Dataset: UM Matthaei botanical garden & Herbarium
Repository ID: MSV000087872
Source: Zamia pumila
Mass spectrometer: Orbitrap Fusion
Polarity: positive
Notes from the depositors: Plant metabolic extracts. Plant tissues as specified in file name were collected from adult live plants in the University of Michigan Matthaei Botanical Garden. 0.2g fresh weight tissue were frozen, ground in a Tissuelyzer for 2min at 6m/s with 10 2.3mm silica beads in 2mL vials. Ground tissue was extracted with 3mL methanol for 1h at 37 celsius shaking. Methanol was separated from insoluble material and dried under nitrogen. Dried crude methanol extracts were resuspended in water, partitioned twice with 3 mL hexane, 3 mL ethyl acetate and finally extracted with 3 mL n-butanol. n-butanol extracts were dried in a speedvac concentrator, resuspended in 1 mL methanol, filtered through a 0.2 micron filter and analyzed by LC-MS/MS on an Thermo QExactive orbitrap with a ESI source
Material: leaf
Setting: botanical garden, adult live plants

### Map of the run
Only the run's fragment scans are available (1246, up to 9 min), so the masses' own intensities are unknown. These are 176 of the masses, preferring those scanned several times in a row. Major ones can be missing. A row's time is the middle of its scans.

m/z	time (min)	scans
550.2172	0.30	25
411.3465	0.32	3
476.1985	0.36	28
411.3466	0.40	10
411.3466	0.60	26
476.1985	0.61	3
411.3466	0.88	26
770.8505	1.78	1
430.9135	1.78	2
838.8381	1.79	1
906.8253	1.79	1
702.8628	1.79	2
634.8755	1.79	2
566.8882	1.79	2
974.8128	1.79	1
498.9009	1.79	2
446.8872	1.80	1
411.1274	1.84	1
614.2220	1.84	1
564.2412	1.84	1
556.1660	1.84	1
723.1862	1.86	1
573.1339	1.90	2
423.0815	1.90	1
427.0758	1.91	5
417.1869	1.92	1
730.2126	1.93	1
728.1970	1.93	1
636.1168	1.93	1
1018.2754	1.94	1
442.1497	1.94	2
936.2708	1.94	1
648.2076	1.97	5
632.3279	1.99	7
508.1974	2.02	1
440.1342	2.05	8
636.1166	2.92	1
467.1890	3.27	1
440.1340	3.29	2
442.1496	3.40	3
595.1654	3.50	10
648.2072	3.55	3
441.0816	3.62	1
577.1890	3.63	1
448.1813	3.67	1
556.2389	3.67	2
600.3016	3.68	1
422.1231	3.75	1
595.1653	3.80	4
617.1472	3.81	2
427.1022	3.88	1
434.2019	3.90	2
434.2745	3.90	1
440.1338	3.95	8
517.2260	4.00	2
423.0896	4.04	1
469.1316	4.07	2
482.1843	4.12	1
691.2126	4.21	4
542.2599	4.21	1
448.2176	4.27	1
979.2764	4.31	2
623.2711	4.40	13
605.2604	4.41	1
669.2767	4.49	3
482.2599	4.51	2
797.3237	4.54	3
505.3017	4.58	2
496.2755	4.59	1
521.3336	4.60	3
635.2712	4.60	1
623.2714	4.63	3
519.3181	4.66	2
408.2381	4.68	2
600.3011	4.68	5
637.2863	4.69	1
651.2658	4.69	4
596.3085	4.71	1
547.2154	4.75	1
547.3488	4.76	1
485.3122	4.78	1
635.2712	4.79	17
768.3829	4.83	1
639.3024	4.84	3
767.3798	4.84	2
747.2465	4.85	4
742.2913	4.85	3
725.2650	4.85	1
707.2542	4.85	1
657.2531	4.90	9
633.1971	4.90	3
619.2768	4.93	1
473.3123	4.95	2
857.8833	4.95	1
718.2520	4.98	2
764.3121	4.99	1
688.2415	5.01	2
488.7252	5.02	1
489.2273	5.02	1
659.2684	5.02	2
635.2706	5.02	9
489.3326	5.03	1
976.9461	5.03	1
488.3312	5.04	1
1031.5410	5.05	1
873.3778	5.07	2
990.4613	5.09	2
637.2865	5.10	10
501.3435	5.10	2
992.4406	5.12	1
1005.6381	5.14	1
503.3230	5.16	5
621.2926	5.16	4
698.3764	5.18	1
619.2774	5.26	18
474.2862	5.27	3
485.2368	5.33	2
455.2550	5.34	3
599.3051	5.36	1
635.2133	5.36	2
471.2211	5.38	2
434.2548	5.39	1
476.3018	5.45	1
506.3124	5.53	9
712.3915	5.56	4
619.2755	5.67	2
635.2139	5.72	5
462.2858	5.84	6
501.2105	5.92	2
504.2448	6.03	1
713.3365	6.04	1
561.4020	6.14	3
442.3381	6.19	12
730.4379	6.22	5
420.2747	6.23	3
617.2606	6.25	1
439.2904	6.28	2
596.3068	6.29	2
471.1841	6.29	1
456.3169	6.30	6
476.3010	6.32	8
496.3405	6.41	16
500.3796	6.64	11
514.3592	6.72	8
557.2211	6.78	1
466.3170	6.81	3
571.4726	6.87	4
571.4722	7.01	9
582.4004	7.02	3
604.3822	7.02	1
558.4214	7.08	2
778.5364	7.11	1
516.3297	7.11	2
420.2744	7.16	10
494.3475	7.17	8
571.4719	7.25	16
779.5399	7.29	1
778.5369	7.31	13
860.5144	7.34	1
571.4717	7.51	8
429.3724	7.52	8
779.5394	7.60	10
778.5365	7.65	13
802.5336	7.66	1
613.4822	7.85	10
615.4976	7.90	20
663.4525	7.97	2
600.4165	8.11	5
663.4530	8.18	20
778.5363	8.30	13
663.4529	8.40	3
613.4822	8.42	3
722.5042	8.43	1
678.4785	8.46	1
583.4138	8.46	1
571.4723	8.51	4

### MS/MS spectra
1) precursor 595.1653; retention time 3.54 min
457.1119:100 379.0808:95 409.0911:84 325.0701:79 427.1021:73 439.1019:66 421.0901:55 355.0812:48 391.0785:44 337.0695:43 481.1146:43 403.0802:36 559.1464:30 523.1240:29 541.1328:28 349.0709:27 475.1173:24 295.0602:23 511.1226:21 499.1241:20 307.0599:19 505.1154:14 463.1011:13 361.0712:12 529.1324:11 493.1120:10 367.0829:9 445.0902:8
[M+H]+ of Vicenin 2 (C27H30O15); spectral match. O=c1cc(-c2ccc(O)cc2)oc2c(C3OC(CO)C(O)C(O)C3O)c(O)c(C3OC(CO)C(O)C(O)C3O)c(O)c12 No standard was run, so an isomer is possible. Belongs to Flavonoids.
Assigned peaks: 295.0602 = C17H11O5+; 307.0599 = C18H11O5+; 325.0701 = C18H13O6+; 337.0695 = C19H13O6+; 355.0812 = C19H15O7+; 367.0829 = C20H15O7+; 427.1021 = C22H19O9+; 457.1119 = C23H21O10+; 463.1011 = C25H19O9+; 481.1146 = C25H21O10+; 493.1120 = C26H21O10+; 499.1241 = C25H23O11+; 505.1154 = C27H21O10+; 511.1226 = C26H23O11+; 523.1240 = C27H23O11+; 541.1328 = C27H25O12+; 559.1464 = C27H27O13+

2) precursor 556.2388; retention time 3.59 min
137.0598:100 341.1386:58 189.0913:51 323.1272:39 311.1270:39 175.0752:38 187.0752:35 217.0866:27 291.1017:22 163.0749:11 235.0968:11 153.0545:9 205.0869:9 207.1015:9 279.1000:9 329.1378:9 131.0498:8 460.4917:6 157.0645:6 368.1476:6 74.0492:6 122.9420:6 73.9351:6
Level 2: C26H34O12 | [M+NH4]+ | COc1cc(C(O)C2COC(c3ccc(OC4OC(CO)C(O)C(O)C4O)c(OC)c3)C2CO)ccc1O The spectrum does not separate it from olivil 4-O-glucopyranoside (COc1cc(CC2(O)COC(c3ccc(OC4OC(CO)C(O)C(O)C4O)c(OC)c3)C2CO)ccc1O). (Lignan glycosides).
Assigned peaks: 137.0598 = C8H9O2+; 153.0545 = C8H9O3+; 157.0645 = C11H9O+; 163.0749 = C10H11O2+; 175.0752 = C11H11O2+; 187.0752 = C12H11O2+; 189.0913 = C12H13O2+; 205.0869 = C12H13O3+; 207.1015 = C12H15O3+; 217.0866 = C13H13O3+; 291.1017 = C19H15O3+

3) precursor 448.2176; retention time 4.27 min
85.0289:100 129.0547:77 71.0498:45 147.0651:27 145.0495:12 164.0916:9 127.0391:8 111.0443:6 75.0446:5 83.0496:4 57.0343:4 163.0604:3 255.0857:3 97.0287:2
[M+NH4]+ of C20H30O10; a weak lead is CC1OC(OC2C(O)C(CO)OC(OCCc3ccccc3)C2O)C(O)C(O)C1O or something close to it. Likely class: Organooxygen compounds.
Assigned peaks: 57.0343 = C3H5O+; 71.0498 = C4H7O+; 75.0446 = C3H7O2+; 83.0496 = C5H7O+; 85.0289 = C4H5O2+; 111.0443 = C6H7O2+; 127.0391 = C6H7O3+; 129.0547 = C6H9O3+; 145.0495 = C6H9O4+; 147.0651 = C6H11O4+; 164.0916 = C6H14NO4+

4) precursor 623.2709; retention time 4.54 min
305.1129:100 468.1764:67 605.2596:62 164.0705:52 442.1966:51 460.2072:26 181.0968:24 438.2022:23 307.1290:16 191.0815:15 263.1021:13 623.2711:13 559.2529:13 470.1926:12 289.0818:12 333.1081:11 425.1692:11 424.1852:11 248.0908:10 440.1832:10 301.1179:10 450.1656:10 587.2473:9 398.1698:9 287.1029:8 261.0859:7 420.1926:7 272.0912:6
Ion C32H39N4O9+, likely [M+H]+ of C32H38N4O9; structure open.
Assigned peaks: 164.0705 = C9H10NO2+; 181.0968 = C9H13N2O2+; 191.0815 = C10H11N2O2+; 261.0859 = C13H13N2O4+; 263.1021 = C13H15N2O4+; 272.0912 = C15H14NO4+; 287.1029 = C15H15N2O4+; 289.0818 = C14H13N2O5+; 301.1179 = C16H17N2O4+; 305.1129 = C15H17N2O5+; 307.1290 = C15H19N2O5+; 333.1081 = C16H17N2O6+; 398.1698 = C21H24N3O5+; 420.1926 = C24H26N3O4+; 438.2022 = C24H28N3O5+; 440.1832 = C23H26N3O6+; 442.1966 = C23H28N3O6+; 450.1656 = C24H24N3O6+; 460.2072 = C23H30N3O7+; 468.1764 = C24H26N3O7+; 470.1926 = C24H28N3O7+; 605.2596 = C32H37N4O8+; 623.2711 = C32H39N4O9+ precursor

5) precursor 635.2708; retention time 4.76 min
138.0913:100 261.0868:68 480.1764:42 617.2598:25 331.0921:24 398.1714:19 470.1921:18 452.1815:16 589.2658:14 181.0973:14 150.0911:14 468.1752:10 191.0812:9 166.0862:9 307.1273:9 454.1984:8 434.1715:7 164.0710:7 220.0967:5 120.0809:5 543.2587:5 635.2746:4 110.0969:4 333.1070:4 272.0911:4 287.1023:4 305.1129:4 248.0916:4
Ion C33H39N4O9+, likely [M+H]+ of C33H38N4O9; structure open.
Assigned peaks: 110.0969 = C7H12N+; 120.0809 = C8H10N+; 138.0913 = C8H12NO+; 150.0911 = C9H12NO+; 164.0710 = C9H10NO2+; 166.0862 = C9H12NO2+; 181.0973 = C9H13N2O2+; 191.0812 = C10H11N2O2+; 220.0967 = C12H14NO3+; 261.0868 = C13H13N2O4+; 272.0911 = C15H14NO4+; 287.1023 = C15H15N2O4+; 331.0921 = C16H15N2O6+; 333.1070 = C16H17N2O6+; 398.1714 = C21H24N3O5+; 434.1715 = C24H24N3O5+; 452.1815 = C24H26N3O6+; 454.1984 = C24H28N3O6+; 468.1752 = C24H26N3O7+; 470.1921 = C24H28N3O7+; 480.1764 = C25H26N3O7+; 589.2658 = C32H37N4O7+; 617.2598 = C33H37N4O8+; 635.2746 = C33H39N4O9+ precursor

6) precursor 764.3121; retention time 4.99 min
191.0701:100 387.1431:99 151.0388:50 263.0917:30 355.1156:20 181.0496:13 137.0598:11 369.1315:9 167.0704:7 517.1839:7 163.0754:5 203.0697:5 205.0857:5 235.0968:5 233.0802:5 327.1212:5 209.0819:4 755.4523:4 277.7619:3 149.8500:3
[M+NH4]+ of C37H46O16; a weak lead is COc1cc(C2OC(c3cc(OC)c(OC(CO)C(O)c4ccc(OC5OC(CO)C(O)C(O)C5O)c(OC)c4)c(OC)c3)C3COCC23)ccc1O or something close to it. Likely class: Lignan glycosides.
Assigned peaks: 137.0598 = C8H9O2+; 151.0388 = C8H7O3+; 163.0754 = C10H11O2+; 167.0704 = C9H11O3+; 181.0496 = C9H9O4+; 191.0701 = C11H11O3+; 203.0697 = C12H11O3+; 205.0857 = C12H13O3+; 209.0819 = C11H13O4+; 233.0802 = C13H13O4+; 235.0968 = C13H15O4+; 263.0917 = C14H15O5+; 387.1431 = C21H23O7+

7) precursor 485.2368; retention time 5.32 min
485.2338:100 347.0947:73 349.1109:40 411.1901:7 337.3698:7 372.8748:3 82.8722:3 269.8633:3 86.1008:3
[M+Na]+ of C22H38O10; a weak lead is Linalool-3-Rutinoside, C=CC(C)(CCC=C(C)C)OC1OC(COC2OC(C)C(O)C(O)C2O)C(O)C(O)C1O or something close to it.
Assigned peaks: 347.0947 = C12H20NaO10+; 349.1109 = C12H22NaO10+; 485.2338 = C22H38NaO10+ precursor
Chance of each structure for C22H38O10 [M+Na]+: Linalool-3-Rutinoside, C=CC(C)(CCC=C(C)C)OC1OC(COC2OC(C)C(O)C(O)C2O)C(O)C(O)C1O, p=0.27; C=CC(C)(CCC=C(C)C)OC1OC(CO)C(O)C(OC2OC(C)C(O)C(O)C2O)C1O, p=0.05; C=CC(C)(CCC=C(C)C)OC1OC(CO)C(O)C(O)C1OC1OC(C)C(O)C(O)C1O, p=0.04; not listed, p=0.64

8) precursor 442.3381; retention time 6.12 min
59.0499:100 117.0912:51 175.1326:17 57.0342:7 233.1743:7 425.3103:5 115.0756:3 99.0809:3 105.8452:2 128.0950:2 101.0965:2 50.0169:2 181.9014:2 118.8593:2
Likely PPG (7), CC(O)COC(C)COC(C)COC(C)COC(C)COC(C)COC(C)CO (C21H44O8, [M+NH4]+). Likely class: Organooxygen compounds.
Assigned peaks: 57.0342 = C3H5O+; 59.0499 = C3H7O+; 117.0912 = C6H13O2+; 175.1326 = C9H19O3+; 233.1743 = C12H25O4+; 425.3103 = C21H45O8+
Chance of each structure for C21H44O8 [M+NH4]+: PPG (7), CC(O)COC(C)COC(C)COC(C)COC(C)COC(C)COC(C)CO, p=0.86; CC(O)COCC(C)OCC(C)OCC(C)OCC(C)OCC(C)OCC(C)O, p=0.03; not listed, p=0.11

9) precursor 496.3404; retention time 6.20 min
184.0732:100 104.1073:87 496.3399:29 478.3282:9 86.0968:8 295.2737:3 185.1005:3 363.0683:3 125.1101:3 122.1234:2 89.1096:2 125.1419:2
[M+H]+ of LPC 16:0, C24H50NO7P (rule-based lipid annotation). The spectrum gives chain length, not branching or attachment site.
Assigned peaks: 86.0968 = C5H12N+; 104.1073 = C5H14NO+; 184.0732 = C5H15NO4P+; 478.3282 = C24H49NO6P+; 496.3399 = C24H51NO7P+ precursor

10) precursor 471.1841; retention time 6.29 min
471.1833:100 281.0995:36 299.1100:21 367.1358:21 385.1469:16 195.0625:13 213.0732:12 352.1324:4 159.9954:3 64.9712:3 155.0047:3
Likely CC(O)CC(=O)OC(C)CC(=O)OC(C)CC(=O)OC(C)CC(=O)OC(C)CC(=O)O (C20H32O11, [M+Na]+). Likely class: Carboxylic acids and derivatives.
Assigned peaks: 195.0625 = C8H12NaO4+; 213.0732 = C8H14NaO5+; 281.0995 = C12H18NaO6+; 299.1100 = C12H20NaO7+; 367.1358 = C16H24NaO8+; 385.1469 = C16H26NaO9+; 471.1833 = C20H32NaO11+ precursor
Chance of each structure for C20H32O11 [M+Na]+: CC(O)CC(=O)OC(C)CC(=O)OC(C)CC(=O)OC(C)CC(=O)OC(C)CC(=O)O, p=0.78; not listed, p=0.22

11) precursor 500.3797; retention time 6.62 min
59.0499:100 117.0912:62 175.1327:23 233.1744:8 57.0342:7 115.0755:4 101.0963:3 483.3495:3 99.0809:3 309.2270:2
Likely PPG (8), CC(O)COC(C)COC(C)COC(C)COC(C)COC(C)COC(C)COC(C)CO (C24H50O9, [M+NH4]+).
Assigned peaks: 57.0342 = C3H5O+; 59.0499 = C3H7O+; 117.0912 = C6H13O2+; 175.1327 = C9H19O3+; 233.1744 = C12H25O4+
Chance of each structure for C24H50O9 [M+NH4]+: PPG (8), CC(O)COC(C)COC(C)COC(C)COC(C)COC(C)COC(C)COC(C)CO, p=0.72; CC(O)COC(C)COC(C)COC(C)COCC(C)OCC(C)OCC(C)OCC(C)O, p=0.06; not listed, p=0.22

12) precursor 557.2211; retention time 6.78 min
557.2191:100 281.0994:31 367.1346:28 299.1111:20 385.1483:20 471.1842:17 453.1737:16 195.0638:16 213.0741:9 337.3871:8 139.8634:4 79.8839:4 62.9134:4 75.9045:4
Likely CC(O)CC(=O)OC(C)CC(=O)OC(C)CC(=O)OC(C)CC(=O)OC(C)CC(=O)OC(C)CC(=O)O (C24H38O13, [M+Na]+). Likely class: Carboxylic acids and derivatives.
Assigned peaks: 195.0638 = C8H12NaO4+; 213.0741 = C8H14NaO5+; 281.0994 = C12H18NaO6+; 299.1111 = C12H20NaO7+; 557.2191 = C24H38NaO13+ precursor
Chance of each structure for C24H38O13 [M+Na]+: CC(O)CC(=O)OC(C)CC(=O)OC(C)CC(=O)OC(C)CC(=O)OC(C)CC(=O)OC(C)CC(=O)O, p=0.79; not listed, p=0.21

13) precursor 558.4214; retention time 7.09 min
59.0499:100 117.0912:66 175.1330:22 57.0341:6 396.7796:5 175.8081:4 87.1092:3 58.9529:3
Best structure, with high confidence: PPG (9), CC(O)COC(C)COC(C)COC(C)COC(C)COC(C)COC(C)COC(C)COC(C)CO (C27H56O10, [M+NH4]+). Likely class: Organooxygen compounds.
Assigned peaks: 57.0341 = C3H5O+; 59.0499 = C3H7O+; 117.0912 = C6H13O2+; 175.1330 = C9H19O3+
Chance of each structure for C27H56O10 [M+NH4]+: PPG (9), CC(O)COC(C)COC(C)COC(C)COC(C)COC(C)COC(C)COC(C)COC(C)CO, p=0.97; not listed, p=0.03

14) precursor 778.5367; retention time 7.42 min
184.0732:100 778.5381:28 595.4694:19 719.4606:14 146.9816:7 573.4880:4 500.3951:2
[M+H]+ of PC 36:6, C44H76NO8P.
Assigned peaks: 184.0732 = C5H15NO4P+; 573.4880 = C37H65O4+; 595.4694 = C32H68O7P+; 778.5381 = C44H77NO8P+ precursor

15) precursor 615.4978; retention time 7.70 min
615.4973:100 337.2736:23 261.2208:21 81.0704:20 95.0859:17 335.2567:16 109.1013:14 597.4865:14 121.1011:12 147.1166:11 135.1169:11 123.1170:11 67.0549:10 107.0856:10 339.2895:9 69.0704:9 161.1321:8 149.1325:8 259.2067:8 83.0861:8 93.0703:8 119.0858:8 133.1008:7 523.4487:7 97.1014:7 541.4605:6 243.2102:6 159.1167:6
Ion C39H67O5+, likely [M+H]+ of C39H66O5; structure open. Likely class: Glycerolipids.
Assigned peaks: 67.0549 = C5H7+; 69.0704 = C5H9+; 81.0704 = C6H9+; 83.0861 = C6H11+; 93.0703 = C7H9+; 95.0859 = C7H11+; 97.1014 = C7H13+; 107.0856 = C8H11+; 109.1013 = C8H13+; 119.0858 = C9H11+; 121.1011 = C9H13+; 123.1170 = C9H15+; 133.1008 = C10H13+; 135.1169 = C10H15+; 147.1166 = C11H15+; 149.1325 = C11H17+; 159.1167 = C12H15+; 161.1321 = C12H17+; 243.2102 = C18H27+; 259.2067 = C18H27O+; 261.2208 = C18H29O+; 335.2567 = C21H35O3+; 337.2736 = C21H37O3+; 339.2895 = C21H39O3+; 523.4487 = C36H59O2+; 541.4605 = C36H61O3+; 597.4865 = C39H65O4+; 615.4973 = C39H67O5+ precursor

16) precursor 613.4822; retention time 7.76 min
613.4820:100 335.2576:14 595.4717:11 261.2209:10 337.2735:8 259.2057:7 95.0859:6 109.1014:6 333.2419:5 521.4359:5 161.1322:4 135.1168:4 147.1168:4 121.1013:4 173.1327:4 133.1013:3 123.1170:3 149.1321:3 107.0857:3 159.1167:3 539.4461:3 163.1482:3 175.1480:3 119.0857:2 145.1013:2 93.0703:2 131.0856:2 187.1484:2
Ion C39H65O5+, likely [M+H]+ of C39H64O5; structure open.
Assigned peaks: 93.0703 = C7H9+; 95.0859 = C7H11+; 107.0857 = C8H11+; 109.1014 = C8H13+; 119.0857 = C9H11+; 121.1013 = C9H13+; 123.1170 = C9H15+; 131.0856 = C10H11+; 133.1013 = C10H13+; 135.1168 = C10H15+; 145.1013 = C11H13+; 147.1168 = C11H15+; 149.1321 = C11H17+; 159.1167 = C12H15+; 161.1322 = C12H17+; 163.1482 = C12H19+; 173.1327 = C13H17+; 175.1480 = C13H19+; 187.1484 = C14H19+; 259.2057 = C18H27O+; 261.2209 = C18H29O+; 333.2419 = C21H33O3+; 335.2576 = C21H35O3+; 337.2735 = C21H37O3+; 521.4359 = C36H57O2+; 539.4461 = C36H59O3+; 595.4717 = C39H63O4+; 613.4820 = C39H65O5+ precursor

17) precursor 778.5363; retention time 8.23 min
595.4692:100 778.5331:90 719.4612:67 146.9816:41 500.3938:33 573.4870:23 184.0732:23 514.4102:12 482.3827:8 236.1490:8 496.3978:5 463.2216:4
Ion C42H78NNaO8P+, likely [M+Na]+ of C42H78NO8P; structure open. Likely class: Glycerophospholipids.
Assigned peaks: 146.9816 = C2H5NaO4P+; 236.1490 = C10H22NO5+; 463.2216 = C23H37NaO6P+; 719.4612 = C39H69NaO8P+; 778.5331 = C42H78NNaO8P+ precursor

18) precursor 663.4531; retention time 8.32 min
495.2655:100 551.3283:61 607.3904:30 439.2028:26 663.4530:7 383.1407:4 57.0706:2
Level 2: Tris(2,4-di-tert-butylphenyl)phosphate | C42H63O4P | [M+H]+ | CC(C)(C)c1ccc(OP(=O)(Oc2ccc(C(C)(C)C)cc2C(C)(C)C)Oc2ccc(C(C)(C)C)cc2C(C)(C)C)c(C(C)(C)C)c1.
Assigned peaks: 383.1407 = C22H24O4P+; 439.2028 = C26H32O4P+; 495.2655 = C30H40O4P+; 551.3283 = C34H48O4P+; 607.3904 = C38H56O4P+; 663.4530 = C42H64O4P+ precursor

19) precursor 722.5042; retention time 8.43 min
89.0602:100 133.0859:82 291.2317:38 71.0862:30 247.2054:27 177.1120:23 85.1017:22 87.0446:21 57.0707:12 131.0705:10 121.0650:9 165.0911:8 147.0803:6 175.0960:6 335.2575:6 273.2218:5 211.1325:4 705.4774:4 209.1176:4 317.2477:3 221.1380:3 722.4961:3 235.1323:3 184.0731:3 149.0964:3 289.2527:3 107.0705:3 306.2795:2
[M+NH4]+ of C37H68O12; a weak lead is CCCCCCCCCc1ccc(OCCOCCOCCOCCOCCOCCOCCOCCOCCOCCOCCO)cc1 or something close to it.
Assigned peaks: 57.0707 = C4H9+; 71.0862 = C5H11+; 85.1017 = C6H13+; 87.0446 = C4H7O2+; 89.0602 = C4H9O2+; 121.0650 = C8H9O+; 131.0705 = C6H11O3+; 133.0859 = C6H13O3+; 147.0803 = C10H11O+; 165.0911 = C10H13O2+; 175.0960 = C8H15O4+; 177.1120 = C8H17O4+; 211.1325 = C12H19O3+; 247.2054 = C17H27O+; 273.2218 = C19H29O+; 291.2317 = C19H31O2+; 335.2575 = C21H35O3+; 705.4774 = C37H69O12+
Chance of each structure for C37H68O12 [M+NH4]+: CCCCCCCCCc1ccc(OCCOCCOCCOCCOCCOCCOCCOCCOCCOCCOCCO)cc1, p=0.37; CCCCCCC(C)(C)c1ccc(OCCOCCOCCOCCOCCOCCOCCOCCOCCOCCOCCO)cc1, p=0.11; CCC(C)CCC(CC)c1ccc(OCCOCCOCCOCCOCCOCCOCCOCCOCCOCCOCCO)cc1, p=0.06; not listed, p=0.46

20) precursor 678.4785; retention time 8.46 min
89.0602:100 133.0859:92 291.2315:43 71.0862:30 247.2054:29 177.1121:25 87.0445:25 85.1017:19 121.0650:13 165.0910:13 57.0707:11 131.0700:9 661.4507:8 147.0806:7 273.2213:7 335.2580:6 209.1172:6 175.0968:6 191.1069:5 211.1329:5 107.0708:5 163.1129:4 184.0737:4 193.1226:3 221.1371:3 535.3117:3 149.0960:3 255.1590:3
[M+NH4]+ of C35H64O11; a weak lead is CCCCCCCCCc1ccc(OCCOCCOCCOCCOCCOCCOCCOCCOCCOCCO)cc1 or something close to it. Likely class: Phenol ethers.
Assigned peaks: 57.0707 = C4H9+; 71.0862 = C5H11+; 85.1017 = C6H13+; 87.0445 = C4H7O2+; 89.0602 = C4H9O2+; 107.0708 = C4H11O3+; 121.0650 = C8H9O+; 131.0700 = C6H11O3+; 133.0859 = C6H13O3+; 147.0806 = C10H11O+; 165.0910 = C10H13O2+; 175.0968 = C8H15O4+; 177.1121 = C8H17O4+; 191.1069 = C12H15O2+; 209.1172 = C12H17O3+; 211.1329 = C12H19O3+; 247.2054 = C17H27O+; 273.2213 = C19H29O+; 291.2315 = C19H31O2+; 335.2580 = C21H35O3+; 661.4507 = C35H65O11+
Chance of each structure for C35H64O11 [M+NH4]+: CCCCCCCCCc1ccc(OCCOCCOCCOCCOCCOCCOCCOCCOCCOCCO)cc1, p=0.18; CCCCCCC(C)(C)c1ccc(OCCOCCOCCOCCOCCOCCOCCOCCOCCOCCO)cc1, p=0.14; CC(C)CC(C)CC(C)c1ccc(OCCOCCOCCOCCOCCOCCOCCOCCOCCOCCO)cc1, p=0.06; not listed, p=0.62

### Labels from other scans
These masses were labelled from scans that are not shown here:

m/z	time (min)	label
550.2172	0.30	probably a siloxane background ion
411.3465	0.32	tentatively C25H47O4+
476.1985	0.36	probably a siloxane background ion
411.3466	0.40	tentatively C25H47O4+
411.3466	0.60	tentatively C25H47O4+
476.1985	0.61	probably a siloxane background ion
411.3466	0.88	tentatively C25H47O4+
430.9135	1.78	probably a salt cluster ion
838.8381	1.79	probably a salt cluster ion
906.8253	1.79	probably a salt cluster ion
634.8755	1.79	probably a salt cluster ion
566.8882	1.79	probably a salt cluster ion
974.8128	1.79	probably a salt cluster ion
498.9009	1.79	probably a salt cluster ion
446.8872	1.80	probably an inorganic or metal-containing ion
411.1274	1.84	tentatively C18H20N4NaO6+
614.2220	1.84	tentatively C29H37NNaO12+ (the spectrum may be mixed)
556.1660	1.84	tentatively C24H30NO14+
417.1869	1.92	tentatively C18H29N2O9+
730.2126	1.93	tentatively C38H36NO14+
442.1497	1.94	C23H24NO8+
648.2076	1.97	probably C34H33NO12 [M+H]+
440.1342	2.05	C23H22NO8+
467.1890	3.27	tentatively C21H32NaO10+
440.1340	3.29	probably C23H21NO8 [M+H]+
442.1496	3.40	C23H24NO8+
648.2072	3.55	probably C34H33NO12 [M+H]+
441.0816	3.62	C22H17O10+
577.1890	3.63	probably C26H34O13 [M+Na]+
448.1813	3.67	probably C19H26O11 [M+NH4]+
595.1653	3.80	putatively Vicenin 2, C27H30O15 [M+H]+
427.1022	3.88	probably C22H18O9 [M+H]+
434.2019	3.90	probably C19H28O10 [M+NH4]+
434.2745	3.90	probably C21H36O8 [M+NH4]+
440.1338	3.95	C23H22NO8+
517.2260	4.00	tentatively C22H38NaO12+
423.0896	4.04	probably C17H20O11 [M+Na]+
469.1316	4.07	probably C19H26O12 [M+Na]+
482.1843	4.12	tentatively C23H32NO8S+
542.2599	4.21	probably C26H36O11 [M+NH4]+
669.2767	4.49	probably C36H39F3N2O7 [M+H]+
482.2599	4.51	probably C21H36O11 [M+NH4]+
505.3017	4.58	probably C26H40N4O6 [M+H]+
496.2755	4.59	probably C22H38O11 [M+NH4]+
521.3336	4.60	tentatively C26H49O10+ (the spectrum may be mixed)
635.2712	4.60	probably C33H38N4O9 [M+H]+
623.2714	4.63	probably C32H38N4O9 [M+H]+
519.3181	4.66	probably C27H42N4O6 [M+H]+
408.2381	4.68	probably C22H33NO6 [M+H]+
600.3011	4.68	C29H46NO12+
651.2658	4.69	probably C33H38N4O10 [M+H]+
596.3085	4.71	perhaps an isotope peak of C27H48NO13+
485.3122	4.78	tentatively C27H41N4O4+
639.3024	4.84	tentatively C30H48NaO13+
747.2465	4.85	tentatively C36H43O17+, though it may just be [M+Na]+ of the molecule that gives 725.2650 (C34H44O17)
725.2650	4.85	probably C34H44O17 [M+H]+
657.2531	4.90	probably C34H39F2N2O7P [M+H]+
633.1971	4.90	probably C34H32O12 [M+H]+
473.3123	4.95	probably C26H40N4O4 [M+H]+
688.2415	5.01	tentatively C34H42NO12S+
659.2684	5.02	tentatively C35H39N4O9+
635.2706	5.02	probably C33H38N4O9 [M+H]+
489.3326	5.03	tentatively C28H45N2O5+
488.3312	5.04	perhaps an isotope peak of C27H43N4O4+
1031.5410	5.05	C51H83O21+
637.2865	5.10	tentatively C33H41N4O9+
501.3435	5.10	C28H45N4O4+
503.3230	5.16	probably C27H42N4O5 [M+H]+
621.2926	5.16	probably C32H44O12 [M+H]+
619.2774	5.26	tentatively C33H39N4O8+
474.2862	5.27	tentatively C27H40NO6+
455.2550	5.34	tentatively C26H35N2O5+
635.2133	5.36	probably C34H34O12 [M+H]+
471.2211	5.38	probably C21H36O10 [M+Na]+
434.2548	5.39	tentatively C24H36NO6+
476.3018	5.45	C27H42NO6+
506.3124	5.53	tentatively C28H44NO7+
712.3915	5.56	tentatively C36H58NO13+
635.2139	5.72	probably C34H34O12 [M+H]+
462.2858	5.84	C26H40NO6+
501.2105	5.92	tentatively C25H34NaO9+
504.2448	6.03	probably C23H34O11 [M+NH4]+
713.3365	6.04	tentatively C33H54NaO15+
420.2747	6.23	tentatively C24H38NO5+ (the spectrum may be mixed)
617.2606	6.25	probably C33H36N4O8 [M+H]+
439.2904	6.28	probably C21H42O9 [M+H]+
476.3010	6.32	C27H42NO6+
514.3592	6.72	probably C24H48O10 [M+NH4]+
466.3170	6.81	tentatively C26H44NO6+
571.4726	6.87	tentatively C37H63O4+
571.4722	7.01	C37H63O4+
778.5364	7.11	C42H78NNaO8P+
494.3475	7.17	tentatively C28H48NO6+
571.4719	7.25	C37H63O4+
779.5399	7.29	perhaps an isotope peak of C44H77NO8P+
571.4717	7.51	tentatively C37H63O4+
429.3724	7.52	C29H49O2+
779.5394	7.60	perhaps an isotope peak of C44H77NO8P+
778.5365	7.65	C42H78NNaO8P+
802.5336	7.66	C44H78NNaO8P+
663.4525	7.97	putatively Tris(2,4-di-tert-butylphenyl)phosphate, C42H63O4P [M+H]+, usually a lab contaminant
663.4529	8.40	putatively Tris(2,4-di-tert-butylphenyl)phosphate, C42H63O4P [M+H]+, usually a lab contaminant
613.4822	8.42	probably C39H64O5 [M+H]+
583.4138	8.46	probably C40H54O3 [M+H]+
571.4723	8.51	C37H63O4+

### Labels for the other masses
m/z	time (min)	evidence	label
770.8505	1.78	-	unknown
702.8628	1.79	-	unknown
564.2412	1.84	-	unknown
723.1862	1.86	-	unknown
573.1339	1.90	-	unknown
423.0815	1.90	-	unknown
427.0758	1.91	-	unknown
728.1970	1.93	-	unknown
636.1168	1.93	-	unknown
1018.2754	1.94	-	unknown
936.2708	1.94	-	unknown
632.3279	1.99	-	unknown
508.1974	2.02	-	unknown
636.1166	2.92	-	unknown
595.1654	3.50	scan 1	putatively Vicenin 2, C27H30O15 [M+H]+
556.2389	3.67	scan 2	putatively COc1cc(C(O)C2COC(c3ccc(OC4OC(CO)C(O)C(O)C4O)c(OC)c3)C2CO)ccc1O or an isomer, C26H34O12 [M+NH4]+
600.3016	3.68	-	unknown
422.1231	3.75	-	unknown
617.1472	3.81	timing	probably [M+Na]+ of the molecule that gives 595.1653 (putatively Vicenin 2)
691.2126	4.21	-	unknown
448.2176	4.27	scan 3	tentatively CC1OC(OC2C(O)C(CO)OC(OCCc3ccccc3)C2O)C(O)C(O)C1O or an isomer, C20H30O10 [M+NH4]+
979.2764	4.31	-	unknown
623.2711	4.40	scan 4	probably C32H38N4O9 [M+H]+
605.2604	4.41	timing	probably [M+H-H2O]+ of the molecule that gives 623.2711 (C32H38N4O9)
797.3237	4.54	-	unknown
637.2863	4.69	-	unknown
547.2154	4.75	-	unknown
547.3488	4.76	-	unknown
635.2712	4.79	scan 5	probably C33H38N4O9 [M+H]+
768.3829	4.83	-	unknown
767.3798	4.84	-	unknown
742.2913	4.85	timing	probably [M+NH4]+ of the molecule that gives 725.2650 (C34H44O17)
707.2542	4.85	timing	probably [M+H-H2O]+ of the molecule that gives 725.2650 (C34H44O17)
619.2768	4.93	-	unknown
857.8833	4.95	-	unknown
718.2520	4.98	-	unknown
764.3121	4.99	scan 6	tentatively COc1cc(C2OC(c3cc(OC)c(OC(CO)C(O)c4ccc(OC5OC(CO)C(O)C(O)C5O)c(OC)c4)c(OC)c3)C3COCC23)ccc1O or an isomer, C37H46O16 [M+NH4]+
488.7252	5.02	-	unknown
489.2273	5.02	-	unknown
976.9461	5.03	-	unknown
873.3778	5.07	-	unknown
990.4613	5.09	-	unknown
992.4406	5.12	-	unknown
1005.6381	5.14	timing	probably [2M+H]+ of the molecule that gives 503.3230 (C27H42N4O5)
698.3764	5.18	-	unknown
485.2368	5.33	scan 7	tentatively Linalool-3-Rutinoside or an isomer, C22H38O10 [M+Na]+
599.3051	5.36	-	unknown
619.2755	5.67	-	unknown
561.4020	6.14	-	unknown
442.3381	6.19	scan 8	likely PPG (7), C21H44O8 [M+NH4]+, usually a lab contaminant
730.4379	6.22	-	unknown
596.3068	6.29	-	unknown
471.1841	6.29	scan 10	likely CC(O)CC(=O)OC(C)CC(=O)OC(C)CC(=O)OC(C)CC(=O)OC(C)CC(=O)O, C20H32O11 [M+Na]+
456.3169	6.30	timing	probably [M+NH4]+ of the molecule that gives 439.2904 (C21H42O9)
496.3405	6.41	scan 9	LPC 16:0, C24H50NO7P [M+H]+
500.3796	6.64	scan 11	likely PPG (8), C24H50O9 [M+NH4]+, usually a lab contaminant
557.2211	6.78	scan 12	likely CC(O)CC(=O)OC(C)CC(=O)OC(C)CC(=O)OC(C)CC(=O)OC(C)CC(=O)OC(C)CC(=O)O, C24H38O13 [M+Na]+, usually a lab contaminant
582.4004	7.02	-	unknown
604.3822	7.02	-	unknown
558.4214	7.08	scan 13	PPG (9), C27H56O10 [M+NH4]+, usually a lab contaminant
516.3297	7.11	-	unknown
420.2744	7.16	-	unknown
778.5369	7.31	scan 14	PC 36:6, C44H76NO8P [M+H]+
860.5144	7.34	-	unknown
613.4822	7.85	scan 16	probably C39H64O5 [M+H]+
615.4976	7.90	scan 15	probably C39H66O5 [M+H]+
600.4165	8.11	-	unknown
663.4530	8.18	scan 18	putatively Tris(2,4-di-tert-butylphenyl)phosphate, C42H63O4P [M+H]+, usually a lab contaminant
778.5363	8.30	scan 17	probably C42H78NO8P [M+Na]+
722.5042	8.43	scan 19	tentatively CCCCCCCCCc1ccc(OCCOCCOCCOCCOCCOCCOCCOCCOCCOCCOCCO)cc1 or an isomer, C37H68O12 [M+NH4]+, usually a lab contaminant
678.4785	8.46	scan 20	tentatively CCCCCCCCCc1ccc(OCCOCCOCCOCCOCCOCCOCCOCCOCCOCCO)cc1 or an isomer, C35H64O11 [M+NH4]+, usually a lab contaminant

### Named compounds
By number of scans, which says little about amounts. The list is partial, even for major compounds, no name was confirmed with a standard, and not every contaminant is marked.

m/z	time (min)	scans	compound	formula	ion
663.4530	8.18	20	putatively Tris(2,4-di-tert-butylphenyl)phosphate, usually a lab contaminant	C42H63O4P	[M+H]+
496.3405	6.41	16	LPC 16:0	C24H50NO7P	[M+H]+
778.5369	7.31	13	PC 36:6	C44H76NO8P	[M+H]+
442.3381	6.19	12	likely PPG (7), usually a lab contaminant	C21H44O8	[M+NH4]+
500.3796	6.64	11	likely PPG (8), usually a lab contaminant	C24H50O9	[M+NH4]+
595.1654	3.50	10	putatively Vicenin 2	C27H30O15	[M+H]+
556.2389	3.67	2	putatively COc1cc(C(O)C2COC(c3ccc(OC4OC(CO)C(O)C(O)C4O)c(OC)c3)C2CO)ccc1O or an isomer	C26H34O12	[M+NH4]+
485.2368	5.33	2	tentatively Linalool-3-Rutinoside or an isomer	C22H38O10	[M+Na]+
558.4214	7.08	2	PPG (9), usually a lab contaminant	C27H56O10	[M+NH4]+
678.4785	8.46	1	tentatively CCCCCCCCCc1ccc(OCCOCCOCCOCCOCCOCCOCCOCCOCCOCCO)cc1 or an isomer, usually a lab contaminant	C35H64O11	[M+NH4]+
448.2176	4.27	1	tentatively CC1OC(OC2C(O)C(CO)OC(OCCc3ccccc3)C2O)C(O)C(O)C1O or an isomer	C20H30O10	[M+NH4]+
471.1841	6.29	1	likely CC(O)CC(=O)OC(C)CC(=O)OC(C)CC(=O)OC(C)CC(=O)OC(C)CC(=O)O	C20H32O11	[M+Na]+
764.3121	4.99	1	tentatively COc1cc(C2OC(c3cc(OC)c(OC(CO)C(O)c4ccc(OC5OC(CO)C(O)C(O)C5O)c(OC)c4)c(OC)c3)C3COCC23)ccc1O or an isomer	C37H46O16	[M+NH4]+
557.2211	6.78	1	likely CC(O)CC(=O)OC(C)CC(=O)OC(C)CC(=O)OC(C)CC(=O)OC(C)CC(=O)OC(C)CC(=O)O, usually a lab contaminant	C24H38O13	[M+Na]+
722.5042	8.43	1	tentatively CCCCCCCCCc1ccc(OCCOCCOCCOCCOCCOCCOCCOCCOCCOCCOCCO)cc1 or an isomer, usually a lab contaminant	C37H68O12	[M+NH4]+